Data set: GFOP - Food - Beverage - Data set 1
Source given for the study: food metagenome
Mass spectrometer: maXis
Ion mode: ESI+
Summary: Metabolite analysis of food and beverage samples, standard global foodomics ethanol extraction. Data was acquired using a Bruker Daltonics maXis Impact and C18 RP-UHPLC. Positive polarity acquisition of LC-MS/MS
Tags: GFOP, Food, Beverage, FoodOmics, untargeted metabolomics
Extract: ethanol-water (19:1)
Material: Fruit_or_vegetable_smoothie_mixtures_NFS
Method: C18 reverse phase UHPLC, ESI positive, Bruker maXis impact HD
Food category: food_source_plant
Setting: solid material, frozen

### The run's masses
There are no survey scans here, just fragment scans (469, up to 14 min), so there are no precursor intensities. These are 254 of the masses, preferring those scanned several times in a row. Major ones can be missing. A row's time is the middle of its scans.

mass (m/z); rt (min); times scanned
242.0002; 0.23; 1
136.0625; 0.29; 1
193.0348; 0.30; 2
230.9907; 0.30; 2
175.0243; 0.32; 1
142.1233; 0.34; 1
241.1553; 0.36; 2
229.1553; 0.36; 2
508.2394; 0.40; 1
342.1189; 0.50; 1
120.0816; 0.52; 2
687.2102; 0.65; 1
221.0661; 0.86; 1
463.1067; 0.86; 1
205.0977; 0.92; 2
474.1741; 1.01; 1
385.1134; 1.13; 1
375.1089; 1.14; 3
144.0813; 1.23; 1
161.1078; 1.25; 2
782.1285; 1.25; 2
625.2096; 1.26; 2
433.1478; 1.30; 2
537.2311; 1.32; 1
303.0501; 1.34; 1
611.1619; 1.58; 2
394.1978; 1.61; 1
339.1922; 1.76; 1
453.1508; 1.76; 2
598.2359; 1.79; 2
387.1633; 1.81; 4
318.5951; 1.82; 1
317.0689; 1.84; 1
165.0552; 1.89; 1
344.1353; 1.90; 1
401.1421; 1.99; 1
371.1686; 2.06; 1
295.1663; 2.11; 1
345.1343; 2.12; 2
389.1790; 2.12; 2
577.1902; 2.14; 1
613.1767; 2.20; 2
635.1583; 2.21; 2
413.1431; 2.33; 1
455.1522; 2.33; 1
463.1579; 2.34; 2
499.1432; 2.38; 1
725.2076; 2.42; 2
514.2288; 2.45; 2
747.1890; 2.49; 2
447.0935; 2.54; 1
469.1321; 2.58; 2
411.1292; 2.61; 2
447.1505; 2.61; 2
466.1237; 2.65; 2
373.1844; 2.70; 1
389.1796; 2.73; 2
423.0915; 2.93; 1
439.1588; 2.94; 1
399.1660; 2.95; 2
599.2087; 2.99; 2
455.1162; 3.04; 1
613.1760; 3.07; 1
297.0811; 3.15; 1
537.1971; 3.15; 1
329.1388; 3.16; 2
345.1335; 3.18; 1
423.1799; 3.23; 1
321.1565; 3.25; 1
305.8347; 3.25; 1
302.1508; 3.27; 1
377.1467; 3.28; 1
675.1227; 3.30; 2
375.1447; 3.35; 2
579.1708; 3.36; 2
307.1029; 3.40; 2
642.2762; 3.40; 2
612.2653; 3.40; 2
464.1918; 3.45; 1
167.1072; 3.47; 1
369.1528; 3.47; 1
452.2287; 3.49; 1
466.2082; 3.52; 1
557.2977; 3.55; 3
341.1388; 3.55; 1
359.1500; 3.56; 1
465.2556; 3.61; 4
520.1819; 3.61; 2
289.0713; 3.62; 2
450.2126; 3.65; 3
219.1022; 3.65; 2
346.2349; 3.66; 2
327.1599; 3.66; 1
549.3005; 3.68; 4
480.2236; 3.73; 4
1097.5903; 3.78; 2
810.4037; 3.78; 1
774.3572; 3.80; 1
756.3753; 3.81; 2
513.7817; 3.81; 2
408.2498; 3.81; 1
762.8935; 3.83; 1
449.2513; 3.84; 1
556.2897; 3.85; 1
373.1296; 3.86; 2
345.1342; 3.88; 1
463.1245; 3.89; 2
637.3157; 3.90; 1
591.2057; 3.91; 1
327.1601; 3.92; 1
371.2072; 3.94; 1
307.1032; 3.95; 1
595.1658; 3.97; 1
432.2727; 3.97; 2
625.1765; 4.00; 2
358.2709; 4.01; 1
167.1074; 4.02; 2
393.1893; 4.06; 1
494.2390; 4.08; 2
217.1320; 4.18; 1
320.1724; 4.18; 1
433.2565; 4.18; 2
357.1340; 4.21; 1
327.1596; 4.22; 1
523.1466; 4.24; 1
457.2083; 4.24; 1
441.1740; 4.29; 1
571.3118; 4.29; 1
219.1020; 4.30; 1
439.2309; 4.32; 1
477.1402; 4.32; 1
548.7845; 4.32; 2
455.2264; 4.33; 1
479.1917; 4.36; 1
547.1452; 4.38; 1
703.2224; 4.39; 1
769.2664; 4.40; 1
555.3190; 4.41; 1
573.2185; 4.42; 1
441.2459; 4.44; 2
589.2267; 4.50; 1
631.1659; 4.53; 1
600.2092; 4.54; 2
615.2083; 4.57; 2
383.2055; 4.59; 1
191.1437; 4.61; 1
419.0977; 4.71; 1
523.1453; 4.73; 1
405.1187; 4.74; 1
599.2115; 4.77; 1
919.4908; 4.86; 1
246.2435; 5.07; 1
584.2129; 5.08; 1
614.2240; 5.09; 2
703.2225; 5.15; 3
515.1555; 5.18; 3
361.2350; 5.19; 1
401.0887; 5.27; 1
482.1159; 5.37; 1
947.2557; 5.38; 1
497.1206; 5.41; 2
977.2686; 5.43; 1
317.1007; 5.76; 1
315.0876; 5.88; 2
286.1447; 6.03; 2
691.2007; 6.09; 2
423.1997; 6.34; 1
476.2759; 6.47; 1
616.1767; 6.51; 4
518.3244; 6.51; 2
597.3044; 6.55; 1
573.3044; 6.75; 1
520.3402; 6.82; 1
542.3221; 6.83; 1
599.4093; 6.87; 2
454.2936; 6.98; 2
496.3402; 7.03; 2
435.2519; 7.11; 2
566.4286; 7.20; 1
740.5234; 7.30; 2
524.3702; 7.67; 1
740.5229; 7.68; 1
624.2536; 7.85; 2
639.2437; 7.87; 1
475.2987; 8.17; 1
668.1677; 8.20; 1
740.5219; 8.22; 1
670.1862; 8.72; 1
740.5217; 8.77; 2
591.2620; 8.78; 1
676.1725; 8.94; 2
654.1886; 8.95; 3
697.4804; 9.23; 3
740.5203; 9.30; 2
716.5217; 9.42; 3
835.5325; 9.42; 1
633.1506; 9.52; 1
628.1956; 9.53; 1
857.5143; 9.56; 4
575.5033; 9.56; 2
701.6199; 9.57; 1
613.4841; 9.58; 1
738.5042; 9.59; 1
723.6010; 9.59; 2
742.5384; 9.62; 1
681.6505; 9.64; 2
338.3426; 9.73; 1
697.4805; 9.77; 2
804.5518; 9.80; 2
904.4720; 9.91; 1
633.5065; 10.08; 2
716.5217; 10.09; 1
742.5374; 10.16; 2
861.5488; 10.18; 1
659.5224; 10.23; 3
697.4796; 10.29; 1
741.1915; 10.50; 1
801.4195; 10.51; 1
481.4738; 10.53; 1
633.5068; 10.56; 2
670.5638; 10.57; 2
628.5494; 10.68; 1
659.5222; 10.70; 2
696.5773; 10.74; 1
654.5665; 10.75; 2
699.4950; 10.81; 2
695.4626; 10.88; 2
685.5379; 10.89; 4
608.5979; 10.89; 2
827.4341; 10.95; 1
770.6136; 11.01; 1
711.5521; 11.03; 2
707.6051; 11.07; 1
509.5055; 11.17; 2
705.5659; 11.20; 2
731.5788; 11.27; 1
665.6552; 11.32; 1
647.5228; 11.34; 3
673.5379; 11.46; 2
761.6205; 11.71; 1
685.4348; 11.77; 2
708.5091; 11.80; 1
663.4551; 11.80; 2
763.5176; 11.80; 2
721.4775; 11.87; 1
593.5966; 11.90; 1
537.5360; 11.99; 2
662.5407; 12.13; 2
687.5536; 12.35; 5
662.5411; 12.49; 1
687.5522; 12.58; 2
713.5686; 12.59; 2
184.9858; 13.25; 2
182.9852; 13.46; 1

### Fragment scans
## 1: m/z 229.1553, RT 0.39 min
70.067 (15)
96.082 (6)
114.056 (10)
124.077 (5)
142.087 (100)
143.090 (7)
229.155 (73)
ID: [M]+ of C11H21N2O3; best candidate, uncertain: Tmap, CC(C(=O)N1CCCC1C(=O)[O-])[N+](C)(C)C. Estimated probability 0.69.
Peak formulas, by exact mass: 96.082: C6H10N+; 114.056: C5H8NO2+; 124.077: C7H10NO+; 142.087: C7H12NO2+; 229.155: C11H21N2O3+ precursor
Ranked candidates: Tmap, CC(C(=O)N1CCCC1C(=O)[O-])[N+](C)(C)C as [M]+ 69%; C[N+](C)(C)CCC(=O)N1CCCC1C(=O)O as [M]+ (in silico) 3%; other 28%

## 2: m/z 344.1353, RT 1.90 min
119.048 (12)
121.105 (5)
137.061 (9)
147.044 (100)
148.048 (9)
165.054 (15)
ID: [M+NH4]+ of C15H18O8; a weak lead is Coumaroyl Hexoside, O=C(C=Cc1ccc(O)cc1)OC1OC(CO)C(O)C(O)C1O or something close to it. Estimated probability 0.55. Class: Cinnamic acids and derivatives.
Peak formulas, by exact mass: 137.061: C8H9O2+; 147.044: C9H7O2+; 165.054: C9H9O3+

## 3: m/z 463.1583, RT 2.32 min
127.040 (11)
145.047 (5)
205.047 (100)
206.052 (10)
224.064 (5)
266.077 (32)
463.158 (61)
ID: [M+Na]+ of C21H28O10; best candidate, uncertain: COc1cc(C(O)C(CO)Oc2c(OC)cc(C(O)C(O)CO)cc2OC)ccc1O. This scan alone may not settle the call. Estimated probability 0.55.
Peak formulas, by exact mass: 127.040: C6H7O3+; 145.047: C4H10NaO4+; 205.047: C9H10NaO4+; 266.077: C11H15NaO6+•; 463.158: C21H28NaO10+ precursor
Ranked candidates for C21H28O10 [M+Na]+: COc1cc(C(O)C(CO)Oc2c(OC)cc(C(O)C(O)CO)cc2OC)ccc1O 55%; other 45%

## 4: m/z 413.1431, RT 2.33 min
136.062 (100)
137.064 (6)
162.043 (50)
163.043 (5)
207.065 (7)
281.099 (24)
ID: N6-Threonylcarbamoyladenosine, C15H20N6O8, [M+H]+, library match (level 2). SMILES N(C(=O)Nc1ncnc2c1ncn2C1OC(CO)C(O)C1O)C(C(=O)O)C(C)O. Compound class: Nucleosides, nucleotides, and analogues > Purine nucleosides.
Peak formulas, by exact mass: 136.062: C5H6N5+ protonated adenine; 162.043: C8H6N2O2+•; 281.099: C9H17N2O8+

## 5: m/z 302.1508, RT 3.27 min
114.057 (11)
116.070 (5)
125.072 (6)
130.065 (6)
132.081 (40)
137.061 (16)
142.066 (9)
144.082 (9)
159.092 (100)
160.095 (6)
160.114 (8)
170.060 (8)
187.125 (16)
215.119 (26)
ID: [M+H]+ of C16H19N3O3; probably trp-pro, NC(Cc1c[nH]c2ccccc12)C(=O)N1CCCC1C(=O)O or a near isomer. Estimated probability 0.81. Class: Carboxylic acids and derivatives.
Peak formulas, by exact mass: 125.072: C6H9N2O+; 130.065: C9H8N+; 132.081: C9H10N+; 142.066: C10H8N+; 159.092: C10H11N2+; 160.114: C11H14N+; 170.060: C11H8NO+; 187.125: C12H15N2+; 215.119: C13H15N2O+

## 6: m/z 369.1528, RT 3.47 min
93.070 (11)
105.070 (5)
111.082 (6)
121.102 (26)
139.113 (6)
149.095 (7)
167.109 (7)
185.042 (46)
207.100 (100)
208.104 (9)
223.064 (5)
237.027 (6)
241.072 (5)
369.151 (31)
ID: [M+Na]+ of C16H26O8; a weak lead is CC(=CCO)CCC=C(C)C(=O)OC1OC(CO)C(O)C(O)C1O or something close to it. Estimated probability 0.50. Class: Prenol lipids.
Peak formulas, by exact mass: 93.070: C7H9+; 105.070: C8H9+; 111.082: C7H11O+; 121.102: C9H13+; 139.113: C9H15O+; 207.100: C10H16NaO3+; 241.072: C11H13O6+; 369.151: C16H26NaO8+ precursor

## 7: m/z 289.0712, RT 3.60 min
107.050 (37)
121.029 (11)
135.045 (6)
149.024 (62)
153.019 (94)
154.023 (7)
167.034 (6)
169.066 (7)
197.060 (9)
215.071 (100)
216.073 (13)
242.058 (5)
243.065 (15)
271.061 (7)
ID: Level 2: Dihydrokaempferol | C15H12O6 | [M+H]+ | O=C1c2c(O)cc(O)cc2OC(c2ccc(O)cc2)C1O. (Phenylpropanoids and polyketides > Flavonoids).
Peak formulas, by exact mass: 107.050: C7H7O+; 121.029: C7H5O2+; 135.045: C8H7O2+; 149.024: C8H5O3+; 153.019: C7H5O4+; 167.034: C8H7O4+; 169.066: C12H9O+; 197.060: C13H9O2+; 215.071: C13H11O3+; 243.065: C14H11O4+; 271.061: C15H11O5+

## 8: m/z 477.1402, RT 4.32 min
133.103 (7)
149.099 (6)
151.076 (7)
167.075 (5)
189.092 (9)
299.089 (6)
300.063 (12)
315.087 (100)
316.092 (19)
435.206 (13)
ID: [M+H]+ of C23H24O11; probably cirsimarin, COc1cc2oc(-c3ccc(OC4OC(CO)C(O)C(O)C4O)cc3)cc(=O)c2c(O)c1OC or a near isomer. Estimated probability 0.76. Class: Flavonoids.
Peak formulas, by exact mass: 151.076: C9H11O2+; 189.092: C12H13O2+; 300.063: C16H12O6+•; 315.087: C17H15O6+

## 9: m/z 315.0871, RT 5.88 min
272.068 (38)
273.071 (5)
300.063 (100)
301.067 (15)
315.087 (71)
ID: [M+H]+ of C17H14O6; best candidate, uncertain: Pilloin, COc1cc(O)c2c(=O)cc(-c3ccc(OC)c(O)c3)oc2c1. Estimated probability 0.70. Class: Flavonoids.
Peak formulas, by exact mass: 272.068: C15H12O5+•; 300.063: C16H12O6+•; 315.087: C17H15O6+ precursor
Ranked candidates for C17H14O6 [M+H]+: Pilloin, COc1cc(O)c2c(=O)cc(-c3ccc(OC)c(O)c3)oc2c1 70%; Velutin, COc1cc(O)c2c(=O)cc(-c3ccc(O)c(OC)c3)oc2c1 8%; other 22%

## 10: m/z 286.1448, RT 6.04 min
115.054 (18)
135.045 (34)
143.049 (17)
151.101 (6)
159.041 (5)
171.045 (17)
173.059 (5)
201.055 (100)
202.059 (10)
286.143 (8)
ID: C17H19NO3, seen as [M+H]+. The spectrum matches Piperine, O=C(C=CC=Cc1ccc2c(c1)OCO2)N1CCCCC1 (MSI level 2). Compound class: Alkaloids and derivatives.
Peak formulas, by exact mass: 115.054: C9H7+; 135.045: C8H7O2+; 143.049: C10H7O+; 171.045: C11H7O2+; 201.055: C12H9O3+ (piece *C(=O)C=CC=Cc1ccc2c(c1)OCO2); 286.143: C17H20NO3+ precursor

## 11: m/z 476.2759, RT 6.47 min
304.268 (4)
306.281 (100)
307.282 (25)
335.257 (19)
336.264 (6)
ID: Tentatively the lipid LPE 18:3 (C23H42NO7P, [M+H]+). This scan alone may not settle the call. Estimated probability 0.66.
Peak formulas, by exact mass: 306.281: C20H36NO+

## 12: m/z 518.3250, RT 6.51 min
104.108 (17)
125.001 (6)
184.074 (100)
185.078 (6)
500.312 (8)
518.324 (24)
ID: LPC 18:3, C26H48NO7P, [M+H]+; lysophosphatidylcholine by its class-specific fragments.
Peak formulas, by exact mass: 104.108: C5H14NO+; 125.001: C2H6O4P+; 184.074: C5H15NO4P+; 518.324: C26H49NO7P+ precursor

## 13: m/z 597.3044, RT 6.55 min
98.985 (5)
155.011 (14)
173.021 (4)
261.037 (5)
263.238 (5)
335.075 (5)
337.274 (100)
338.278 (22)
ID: Tentatively the lipid LPI 18:2 (C27H49O12P, [M+H]+). Estimated probability 0.67.
Peak formulas, by exact mass: 98.985: H4O4P+; 155.011: C3H8O5P+; 173.021: C3H10O6P+; 261.037: C6H14O9P+; 263.238: C18H31O+; 335.075: C9H20O11P+; 337.274: C21H37O3+

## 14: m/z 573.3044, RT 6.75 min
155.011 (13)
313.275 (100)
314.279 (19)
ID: Probably LPI 16:0, C25H49O12P, as [M+H]+. Estimated probability 0.90.
Peak formulas, by exact mass: 155.011: C3H8O5P+; 313.275: C19H37O3+

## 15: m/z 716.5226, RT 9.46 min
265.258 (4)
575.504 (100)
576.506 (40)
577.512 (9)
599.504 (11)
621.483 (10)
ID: Lipid: PE 34:2 (C39H74NO8P, [M+H]+). Only the total of carbons and double bonds is known.
Peak formulas, by exact mass: 575.504: C37H67O4+

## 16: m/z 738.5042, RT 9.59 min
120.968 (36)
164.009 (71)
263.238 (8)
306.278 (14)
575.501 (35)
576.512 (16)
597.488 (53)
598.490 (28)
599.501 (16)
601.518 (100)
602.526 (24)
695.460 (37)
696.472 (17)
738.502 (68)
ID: Fragments are those of a phosphatidylethanolamine. Mass fits PE 36:5, C41H72NO8P, as [M+H]+.
Peak formulas, by exact mass: 263.238: C18H31O+; 601.518: C39H69O4+; 696.472: C39H69O8P+•; 738.502: C41H73NO8P+ precursor

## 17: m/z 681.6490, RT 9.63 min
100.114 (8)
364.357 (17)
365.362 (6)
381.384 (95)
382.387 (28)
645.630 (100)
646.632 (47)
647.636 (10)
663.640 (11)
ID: [M+H]+ of C42H84N2O4; a weak lead is CCCCCCC(O)CCCCCCCCCCC(=O)NCCCCCCNC(=O)CCCCCCCCCCC(O)CCCCCC or something close to it. Estimated probability 0.51. Class: Fatty Acyls.
Peak formulas, by exact mass: 364.357: C24H46NO+; 381.384: C24H49N2O+; 645.630: C42H81N2O2+; 663.640: C42H83N2O3+

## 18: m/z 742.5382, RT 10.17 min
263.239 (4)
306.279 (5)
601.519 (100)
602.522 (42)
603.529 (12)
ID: Level 3: PE 36:3 | C41H76NO8P | [M+H]+. Sum composition; the individual chains are not resolved.
Peak formulas, by exact mass: 263.239: C18H31O+; 306.279: C20H36NO+; 601.519: C39H69O4+

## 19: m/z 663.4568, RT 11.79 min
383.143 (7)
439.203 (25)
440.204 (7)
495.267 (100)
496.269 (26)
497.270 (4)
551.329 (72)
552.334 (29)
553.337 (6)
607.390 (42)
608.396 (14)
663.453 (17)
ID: Level 2: Tris(2,4-di-tert-butylphenyl)phosphate | C42H63O4P | [M+H]+ | CC(C)(C)c1ccc(OP(=O)(Oc2ccc(C(C)(C)C)cc2C(C)(C)C)Oc2ccc(C(C)(C)C)cc2C(C)(C)C)c(C(C)(C)C)c1. (Organic acids and derivatives > Organic phosphoric acids and derivatives).
Peak formulas, by exact mass: 383.143: C22H24O4P+; 439.203: C26H32O4P+; 495.267: C30H40O4P+; 551.329: C34H48O4P+; 663.453: C42H64O4P+ precursor

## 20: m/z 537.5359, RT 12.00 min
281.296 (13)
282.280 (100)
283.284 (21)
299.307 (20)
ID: [M+H]+ of C34H68N2O2; a weak lead is N-[2-(hexadecanoylamino)ethyl]hexadecanamide, CCCCCCCCCCCCCCCC(=O)NCCNC(=O)CCCCCCCCCCCCCCC or something close to it. Estimated probability 0.68. Class: Fatty Acyls.
Peak formulas, by exact mass: 281.296: C18H37N2+; 282.280: C18H36NO+; 299.307: C18H39N2O+

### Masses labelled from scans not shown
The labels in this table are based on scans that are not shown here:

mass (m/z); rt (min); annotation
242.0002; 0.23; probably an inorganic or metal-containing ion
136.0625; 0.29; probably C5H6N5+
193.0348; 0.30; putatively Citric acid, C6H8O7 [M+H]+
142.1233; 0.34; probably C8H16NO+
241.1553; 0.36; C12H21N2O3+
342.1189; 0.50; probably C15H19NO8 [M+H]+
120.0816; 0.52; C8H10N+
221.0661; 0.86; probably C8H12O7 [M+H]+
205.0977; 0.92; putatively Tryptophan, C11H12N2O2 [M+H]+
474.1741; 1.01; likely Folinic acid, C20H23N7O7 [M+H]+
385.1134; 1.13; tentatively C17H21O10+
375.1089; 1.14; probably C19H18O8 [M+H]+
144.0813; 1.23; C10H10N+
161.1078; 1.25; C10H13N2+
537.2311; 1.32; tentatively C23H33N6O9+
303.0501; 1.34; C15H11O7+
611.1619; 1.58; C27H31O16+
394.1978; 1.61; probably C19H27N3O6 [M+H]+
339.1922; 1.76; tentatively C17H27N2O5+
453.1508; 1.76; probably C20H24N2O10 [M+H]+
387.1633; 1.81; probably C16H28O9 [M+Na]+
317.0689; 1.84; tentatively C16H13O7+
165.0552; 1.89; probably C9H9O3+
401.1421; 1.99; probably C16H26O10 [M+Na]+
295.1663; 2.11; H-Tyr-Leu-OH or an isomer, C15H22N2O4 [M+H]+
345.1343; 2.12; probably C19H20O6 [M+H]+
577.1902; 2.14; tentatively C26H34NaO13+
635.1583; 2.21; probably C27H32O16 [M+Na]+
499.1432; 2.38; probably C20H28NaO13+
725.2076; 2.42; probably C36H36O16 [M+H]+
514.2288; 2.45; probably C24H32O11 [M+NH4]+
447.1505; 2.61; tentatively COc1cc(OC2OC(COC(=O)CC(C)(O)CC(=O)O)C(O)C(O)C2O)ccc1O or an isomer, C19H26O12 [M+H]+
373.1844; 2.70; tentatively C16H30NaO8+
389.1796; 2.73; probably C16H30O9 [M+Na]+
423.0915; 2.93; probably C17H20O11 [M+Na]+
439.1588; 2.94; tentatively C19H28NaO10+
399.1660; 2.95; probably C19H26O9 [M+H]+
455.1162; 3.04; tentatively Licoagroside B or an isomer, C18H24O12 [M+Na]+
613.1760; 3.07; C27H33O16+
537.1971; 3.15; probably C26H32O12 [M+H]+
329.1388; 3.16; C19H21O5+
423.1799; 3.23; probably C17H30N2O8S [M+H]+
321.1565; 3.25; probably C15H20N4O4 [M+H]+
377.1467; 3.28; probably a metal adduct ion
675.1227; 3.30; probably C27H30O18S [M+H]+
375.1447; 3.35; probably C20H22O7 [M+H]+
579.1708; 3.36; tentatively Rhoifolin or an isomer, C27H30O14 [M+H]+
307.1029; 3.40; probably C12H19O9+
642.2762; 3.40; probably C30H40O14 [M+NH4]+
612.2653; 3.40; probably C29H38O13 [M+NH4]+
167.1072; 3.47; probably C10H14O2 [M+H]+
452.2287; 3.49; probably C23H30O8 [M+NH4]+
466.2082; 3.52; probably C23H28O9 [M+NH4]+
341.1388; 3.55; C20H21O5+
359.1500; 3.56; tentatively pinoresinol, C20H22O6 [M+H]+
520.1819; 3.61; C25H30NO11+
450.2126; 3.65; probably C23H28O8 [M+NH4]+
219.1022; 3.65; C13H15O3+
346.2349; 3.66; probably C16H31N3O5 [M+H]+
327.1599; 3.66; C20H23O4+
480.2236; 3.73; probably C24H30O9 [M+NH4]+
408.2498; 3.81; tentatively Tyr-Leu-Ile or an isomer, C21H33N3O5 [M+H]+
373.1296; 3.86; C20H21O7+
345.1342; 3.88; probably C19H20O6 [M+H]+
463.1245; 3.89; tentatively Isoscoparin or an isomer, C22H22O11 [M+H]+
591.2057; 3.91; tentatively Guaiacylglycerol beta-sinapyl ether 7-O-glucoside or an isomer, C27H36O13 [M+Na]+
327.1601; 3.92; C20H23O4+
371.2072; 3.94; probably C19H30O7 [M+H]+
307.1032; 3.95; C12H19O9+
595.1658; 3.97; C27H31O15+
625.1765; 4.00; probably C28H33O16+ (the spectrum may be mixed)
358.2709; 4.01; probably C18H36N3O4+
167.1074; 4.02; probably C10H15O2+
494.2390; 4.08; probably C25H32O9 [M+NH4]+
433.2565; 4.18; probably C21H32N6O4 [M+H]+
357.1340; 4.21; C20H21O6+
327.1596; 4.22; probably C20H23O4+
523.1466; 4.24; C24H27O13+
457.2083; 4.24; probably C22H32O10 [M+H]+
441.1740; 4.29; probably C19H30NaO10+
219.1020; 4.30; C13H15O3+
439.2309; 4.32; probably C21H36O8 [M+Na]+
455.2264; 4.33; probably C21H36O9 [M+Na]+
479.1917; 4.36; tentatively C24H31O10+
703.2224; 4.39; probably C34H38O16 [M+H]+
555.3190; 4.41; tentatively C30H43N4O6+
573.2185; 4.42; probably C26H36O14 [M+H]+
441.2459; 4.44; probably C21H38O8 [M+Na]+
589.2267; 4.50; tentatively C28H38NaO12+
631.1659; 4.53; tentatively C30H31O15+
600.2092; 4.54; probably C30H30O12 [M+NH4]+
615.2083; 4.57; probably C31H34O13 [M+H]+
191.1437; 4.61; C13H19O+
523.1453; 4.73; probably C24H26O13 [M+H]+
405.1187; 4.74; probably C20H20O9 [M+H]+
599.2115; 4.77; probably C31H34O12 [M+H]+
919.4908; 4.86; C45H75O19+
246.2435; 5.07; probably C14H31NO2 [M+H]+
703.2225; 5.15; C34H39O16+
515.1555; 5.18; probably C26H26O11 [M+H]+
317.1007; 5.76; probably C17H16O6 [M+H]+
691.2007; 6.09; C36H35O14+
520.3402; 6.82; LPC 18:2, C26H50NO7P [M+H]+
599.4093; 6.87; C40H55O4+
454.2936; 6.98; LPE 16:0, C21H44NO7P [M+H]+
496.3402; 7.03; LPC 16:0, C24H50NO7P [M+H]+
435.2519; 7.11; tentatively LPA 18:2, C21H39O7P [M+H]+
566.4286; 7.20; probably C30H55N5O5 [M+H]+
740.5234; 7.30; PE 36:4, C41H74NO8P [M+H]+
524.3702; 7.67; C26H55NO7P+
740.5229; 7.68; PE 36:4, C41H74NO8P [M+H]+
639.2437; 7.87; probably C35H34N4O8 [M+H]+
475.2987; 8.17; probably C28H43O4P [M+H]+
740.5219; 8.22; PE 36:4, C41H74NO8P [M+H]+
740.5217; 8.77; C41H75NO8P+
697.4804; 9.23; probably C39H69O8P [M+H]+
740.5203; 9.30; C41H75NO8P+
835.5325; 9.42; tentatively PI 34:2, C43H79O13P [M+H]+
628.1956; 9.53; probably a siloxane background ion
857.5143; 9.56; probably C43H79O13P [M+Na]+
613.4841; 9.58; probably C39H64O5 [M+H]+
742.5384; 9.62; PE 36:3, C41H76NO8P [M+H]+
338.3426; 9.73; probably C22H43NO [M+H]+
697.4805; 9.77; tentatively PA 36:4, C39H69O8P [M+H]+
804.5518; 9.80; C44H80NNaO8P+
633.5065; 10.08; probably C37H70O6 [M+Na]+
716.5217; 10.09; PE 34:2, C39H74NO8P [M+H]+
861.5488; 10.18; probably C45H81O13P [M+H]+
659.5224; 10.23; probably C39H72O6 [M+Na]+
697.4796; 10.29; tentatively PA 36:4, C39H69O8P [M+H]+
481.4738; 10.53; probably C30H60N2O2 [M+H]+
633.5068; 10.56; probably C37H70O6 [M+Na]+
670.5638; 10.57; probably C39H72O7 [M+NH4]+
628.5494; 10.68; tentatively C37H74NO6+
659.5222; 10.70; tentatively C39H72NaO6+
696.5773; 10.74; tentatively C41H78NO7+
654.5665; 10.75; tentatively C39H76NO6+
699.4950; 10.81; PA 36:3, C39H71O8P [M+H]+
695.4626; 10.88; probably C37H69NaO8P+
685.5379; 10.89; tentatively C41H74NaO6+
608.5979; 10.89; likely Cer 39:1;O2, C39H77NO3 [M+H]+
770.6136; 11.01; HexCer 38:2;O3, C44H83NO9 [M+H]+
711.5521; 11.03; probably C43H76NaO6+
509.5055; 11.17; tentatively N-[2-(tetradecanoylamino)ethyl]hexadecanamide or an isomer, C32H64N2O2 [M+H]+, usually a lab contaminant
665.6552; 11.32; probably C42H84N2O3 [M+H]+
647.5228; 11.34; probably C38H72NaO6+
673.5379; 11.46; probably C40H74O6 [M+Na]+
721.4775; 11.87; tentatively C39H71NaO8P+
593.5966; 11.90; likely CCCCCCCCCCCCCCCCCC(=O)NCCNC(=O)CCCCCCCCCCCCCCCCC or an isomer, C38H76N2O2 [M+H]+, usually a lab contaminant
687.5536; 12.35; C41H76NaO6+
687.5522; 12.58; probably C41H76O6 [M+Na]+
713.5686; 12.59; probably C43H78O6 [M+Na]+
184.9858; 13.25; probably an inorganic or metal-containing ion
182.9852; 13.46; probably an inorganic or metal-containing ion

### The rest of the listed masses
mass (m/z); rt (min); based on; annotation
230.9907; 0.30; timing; probably [M+K]+ of the molecule that gives 193.0348 (putatively Citric acid)
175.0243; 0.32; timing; probably [M+H-H2O]+ of the molecule that gives 193.0348 (putatively Citric acid)
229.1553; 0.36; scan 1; tentatively Tmap, C11H21N2O3 [M]+
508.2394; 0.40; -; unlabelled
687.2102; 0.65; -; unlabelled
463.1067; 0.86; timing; probably [2M+Na]+ of the molecule that gives 221.0661 (C8H12O7)
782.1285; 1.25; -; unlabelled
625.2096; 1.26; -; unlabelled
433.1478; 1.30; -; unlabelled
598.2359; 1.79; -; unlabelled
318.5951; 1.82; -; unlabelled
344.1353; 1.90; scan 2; tentatively Coumaroyl Hexoside or an isomer, C15H18O8 [M+NH4]+
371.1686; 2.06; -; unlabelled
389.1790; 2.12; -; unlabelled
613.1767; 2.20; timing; probably [M+H]+ of the molecule that gives 635.1583 (C27H32O16)
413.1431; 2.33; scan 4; putatively N6-Threonylcarbamoyladenosine, C15H20N6O8 [M+H]+
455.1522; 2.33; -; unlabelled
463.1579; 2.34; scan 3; tentatively COc1cc(C(O)C(CO)Oc2c(OC)cc(C(O)C(O)CO)cc2OC)ccc1O, C21H28O10 [M+Na]+
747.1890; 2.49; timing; probably [M+Na]+ of the molecule that gives 725.2076 (C36H36O16)
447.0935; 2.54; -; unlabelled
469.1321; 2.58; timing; probably [M+Na]+ of the molecule that gives 447.1505 (C19H26O12)
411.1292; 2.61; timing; probably [M+H-2H2O]+ of the molecule that gives 447.1505 (C19H26O12)
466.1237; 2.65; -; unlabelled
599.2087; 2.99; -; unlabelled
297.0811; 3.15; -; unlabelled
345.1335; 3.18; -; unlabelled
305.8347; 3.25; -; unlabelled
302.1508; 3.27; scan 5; likely trp-pro or an isomer, C16H19N3O3 [M+H]+
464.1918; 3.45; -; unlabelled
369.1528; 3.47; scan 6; tentatively CC(=CCO)CCC=C(C)C(=O)OC1OC(CO)C(O)C(O)C1O or an isomer, C16H26O8 [M+Na]+
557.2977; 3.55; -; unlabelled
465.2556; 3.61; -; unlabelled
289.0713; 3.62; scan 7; putatively Dihydrokaempferol, C15H12O6 [M+H]+
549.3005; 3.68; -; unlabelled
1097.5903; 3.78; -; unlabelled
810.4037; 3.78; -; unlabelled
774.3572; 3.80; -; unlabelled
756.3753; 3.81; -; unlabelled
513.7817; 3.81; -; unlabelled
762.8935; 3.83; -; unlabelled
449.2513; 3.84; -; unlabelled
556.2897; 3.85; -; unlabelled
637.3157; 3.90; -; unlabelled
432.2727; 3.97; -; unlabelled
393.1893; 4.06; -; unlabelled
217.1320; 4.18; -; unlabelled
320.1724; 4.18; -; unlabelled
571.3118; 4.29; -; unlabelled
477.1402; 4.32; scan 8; likely cirsimarin or an isomer, C23H24O11 [M+H]+
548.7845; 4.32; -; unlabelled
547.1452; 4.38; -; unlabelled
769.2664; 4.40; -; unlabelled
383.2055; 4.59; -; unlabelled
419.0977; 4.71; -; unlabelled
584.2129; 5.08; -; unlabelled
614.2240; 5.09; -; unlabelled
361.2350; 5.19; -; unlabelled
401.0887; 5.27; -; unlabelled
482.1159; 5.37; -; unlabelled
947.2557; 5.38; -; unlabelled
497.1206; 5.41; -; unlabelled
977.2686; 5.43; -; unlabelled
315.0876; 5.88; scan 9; tentatively Pilloin, C17H14O6 [M+H]+
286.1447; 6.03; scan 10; putatively Piperine, C17H19NO3 [M+H]+
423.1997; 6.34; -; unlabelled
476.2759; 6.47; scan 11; tentatively LPE 18:3, C23H42NO7P [M+H]+
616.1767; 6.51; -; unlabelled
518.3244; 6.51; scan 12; LPC 18:3, C26H48NO7P [M+H]+
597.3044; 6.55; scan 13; tentatively LPI 18:2, C27H49O12P [M+H]+
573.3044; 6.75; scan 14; likely LPI 16:0, C25H49O12P [M+H]+
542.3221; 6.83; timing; probably [M+Na]+ of the molecule that gives 520.3402 (LPC 18:2)
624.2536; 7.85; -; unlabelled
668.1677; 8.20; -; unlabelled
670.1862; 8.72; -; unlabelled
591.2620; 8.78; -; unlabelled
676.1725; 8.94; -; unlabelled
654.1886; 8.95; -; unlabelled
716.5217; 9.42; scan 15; PE 34:2, C39H74NO8P [M+H]+
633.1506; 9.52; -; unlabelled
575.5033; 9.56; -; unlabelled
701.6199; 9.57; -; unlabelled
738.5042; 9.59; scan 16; PE 36:5, C41H72NO8P [M+H]+
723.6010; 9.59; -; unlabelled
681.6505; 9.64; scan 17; tentatively CCCCCCC(O)CCCCCCCCCCC(=O)NCCCCCCNC(=O)CCCCCCCCCCC(O)CCCCCC or an isomer, C42H84N2O4 [M+H]+, usually a lab contaminant
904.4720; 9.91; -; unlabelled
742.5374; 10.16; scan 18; PE 36:3, C41H76NO8P [M+H]+
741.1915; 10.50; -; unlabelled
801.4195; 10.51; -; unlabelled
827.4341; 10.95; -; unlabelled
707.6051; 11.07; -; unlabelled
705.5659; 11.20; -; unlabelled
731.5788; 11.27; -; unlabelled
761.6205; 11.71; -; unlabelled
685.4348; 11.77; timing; probably [M+Na]+ of the molecule that gives 663.4551 (putatively Tris(2,4-di-tert-butylphenyl)phosphate), usually a lab contaminant
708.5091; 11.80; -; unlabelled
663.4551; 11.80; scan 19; putatively Tris(2,4-di-tert-butylphenyl)phosphate, C42H63O4P [M+H]+, usually a lab contaminant
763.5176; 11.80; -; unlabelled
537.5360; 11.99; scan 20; tentatively N-[2-(hexadecanoylamino)ethyl]hexadecanamide or an isomer, C34H68N2O2 [M+H]+, usually a lab contaminant
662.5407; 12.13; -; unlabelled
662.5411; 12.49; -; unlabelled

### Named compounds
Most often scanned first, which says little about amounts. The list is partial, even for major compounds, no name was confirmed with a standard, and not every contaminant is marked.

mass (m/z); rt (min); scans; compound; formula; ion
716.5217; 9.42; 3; PE 34:2; C39H74NO8P; [M+H]+
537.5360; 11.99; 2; tentatively N-[2-(hexadecanoylamino)ethyl]hexadecanamide or an isomer, usually a lab contaminant; C34H68N2O2; [M+H]+
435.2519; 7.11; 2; tentatively LPA 18:2; C21H39O7P; [M+H]+
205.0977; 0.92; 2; putatively Tryptophan; C11H12N2O2; [M+H]+
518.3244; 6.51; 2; LPC 18:3; C26H48NO7P; [M+H]+
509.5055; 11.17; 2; tentatively N-[2-(tetradecanoylamino)ethyl]hexadecanamide or an isomer, usually a lab contaminant; C32H64N2O2; [M+H]+
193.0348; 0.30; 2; putatively Citric acid; C6H8O7; [M+H]+
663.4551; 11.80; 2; putatively Tris(2,4-di-tert-butylphenyl)phosphate, usually a lab contaminant; C42H63O4P; [M+H]+
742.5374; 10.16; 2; PE 36:3; C41H76NO8P; [M+H]+
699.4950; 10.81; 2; PA 36:3; C39H71O8P; [M+H]+
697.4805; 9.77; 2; tentatively PA 36:4; C39H69O8P; [M+H]+
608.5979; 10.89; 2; likely Cer 39:1;O2; C39H77NO3; [M+H]+
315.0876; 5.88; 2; tentatively Pilloin; C17H14O6; [M+H]+
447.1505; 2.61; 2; tentatively COc1cc(OC2OC(COC(=O)CC(C)(O)CC(=O)O)C(O)C(O)C2O)ccc1O or an isomer; C19H26O12; [M+H]+
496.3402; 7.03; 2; LPC 16:0; C24H50NO7P; [M+H]+
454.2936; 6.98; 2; LPE 16:0; C21H44NO7P; [M+H]+
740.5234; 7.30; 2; PE 36:4; C41H74NO8P; [M+H]+
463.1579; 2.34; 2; tentatively COc1cc(C(O)C(CO)Oc2c(OC)cc(C(O)C(O)CO)cc2OC)ccc1O; C21H28O10; [M+Na]+
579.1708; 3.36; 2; tentatively Rhoifolin or an isomer; C27H30O14; [M+H]+
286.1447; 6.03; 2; putatively Piperine; C17H19NO3; [M+H]+
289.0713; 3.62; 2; putatively Dihydrokaempferol; C15H12O6; [M+H]+
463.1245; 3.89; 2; tentatively Isoscoparin or an isomer; C22H22O11; [M+H]+
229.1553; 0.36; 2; tentatively Tmap; C11H21N2O3; [M]+
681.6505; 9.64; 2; tentatively CCCCCCC(O)CCCCCCCCCCC(=O)NCCCCCCNC(=O)CCCCCCCCCCC(O)CCCCCC or an isomer, usually a lab contaminant; C42H84N2O4; [M+H]+
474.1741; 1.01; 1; likely Folinic acid; C20H23N7O7; [M+H]+
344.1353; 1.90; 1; tentatively Coumaroyl Hexoside or an isomer; C15H18O8; [M+NH4]+
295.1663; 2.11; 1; H-Tyr-Leu-OH or an isomer; C15H22N2O4; [M+H]+
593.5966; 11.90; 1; likely CCCCCCCCCCCCCCCCCC(=O)NCCNC(=O)CCCCCCCCCCCCCCCCC or an isomer, usually a lab contaminant; C38H76N2O2; [M+H]+
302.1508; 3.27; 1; likely trp-pro or an isomer; C16H19N3O3; [M+H]+
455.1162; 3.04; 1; tentatively Licoagroside B or an isomer; C18H24O12; [M+Na]+
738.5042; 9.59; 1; PE 36:5; C41H72NO8P; [M+H]+
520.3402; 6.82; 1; LPC 18:2; C26H50NO7P; [M+H]+
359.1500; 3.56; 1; tentatively pinoresinol; C20H22O6; [M+H]+
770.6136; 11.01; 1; HexCer 38:2;O3; C44H83NO9; [M+H]+
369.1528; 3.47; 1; tentatively CC(=CCO)CCC=C(C)C(=O)OC1OC(CO)C(O)C(O)C1O or an isomer; C16H26O8; [M+Na]+
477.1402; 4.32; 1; likely cirsimarin or an isomer; C23H24O11; [M+H]+
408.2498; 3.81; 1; tentatively Tyr-Leu-Ile or an isomer; C21H33N3O5; [M+H]+
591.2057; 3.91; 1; tentatively Guaiacylglycerol beta-sinapyl ether 7-O-glucoside or an isomer; C27H36O13; [M+Na]+
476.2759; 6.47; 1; tentatively LPE 18:3; C23H42NO7P; [M+H]+
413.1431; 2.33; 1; putatively N6-Threonylcarbamoyladenosine; C15H20N6O8; [M+H]+
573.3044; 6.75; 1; likely LPI 16:0; C25H49O12P; [M+H]+
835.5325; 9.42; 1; tentatively PI 34:2; C43H79O13P; [M+H]+
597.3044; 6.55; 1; tentatively LPI 18:2; C27H49O12P; [M+H]+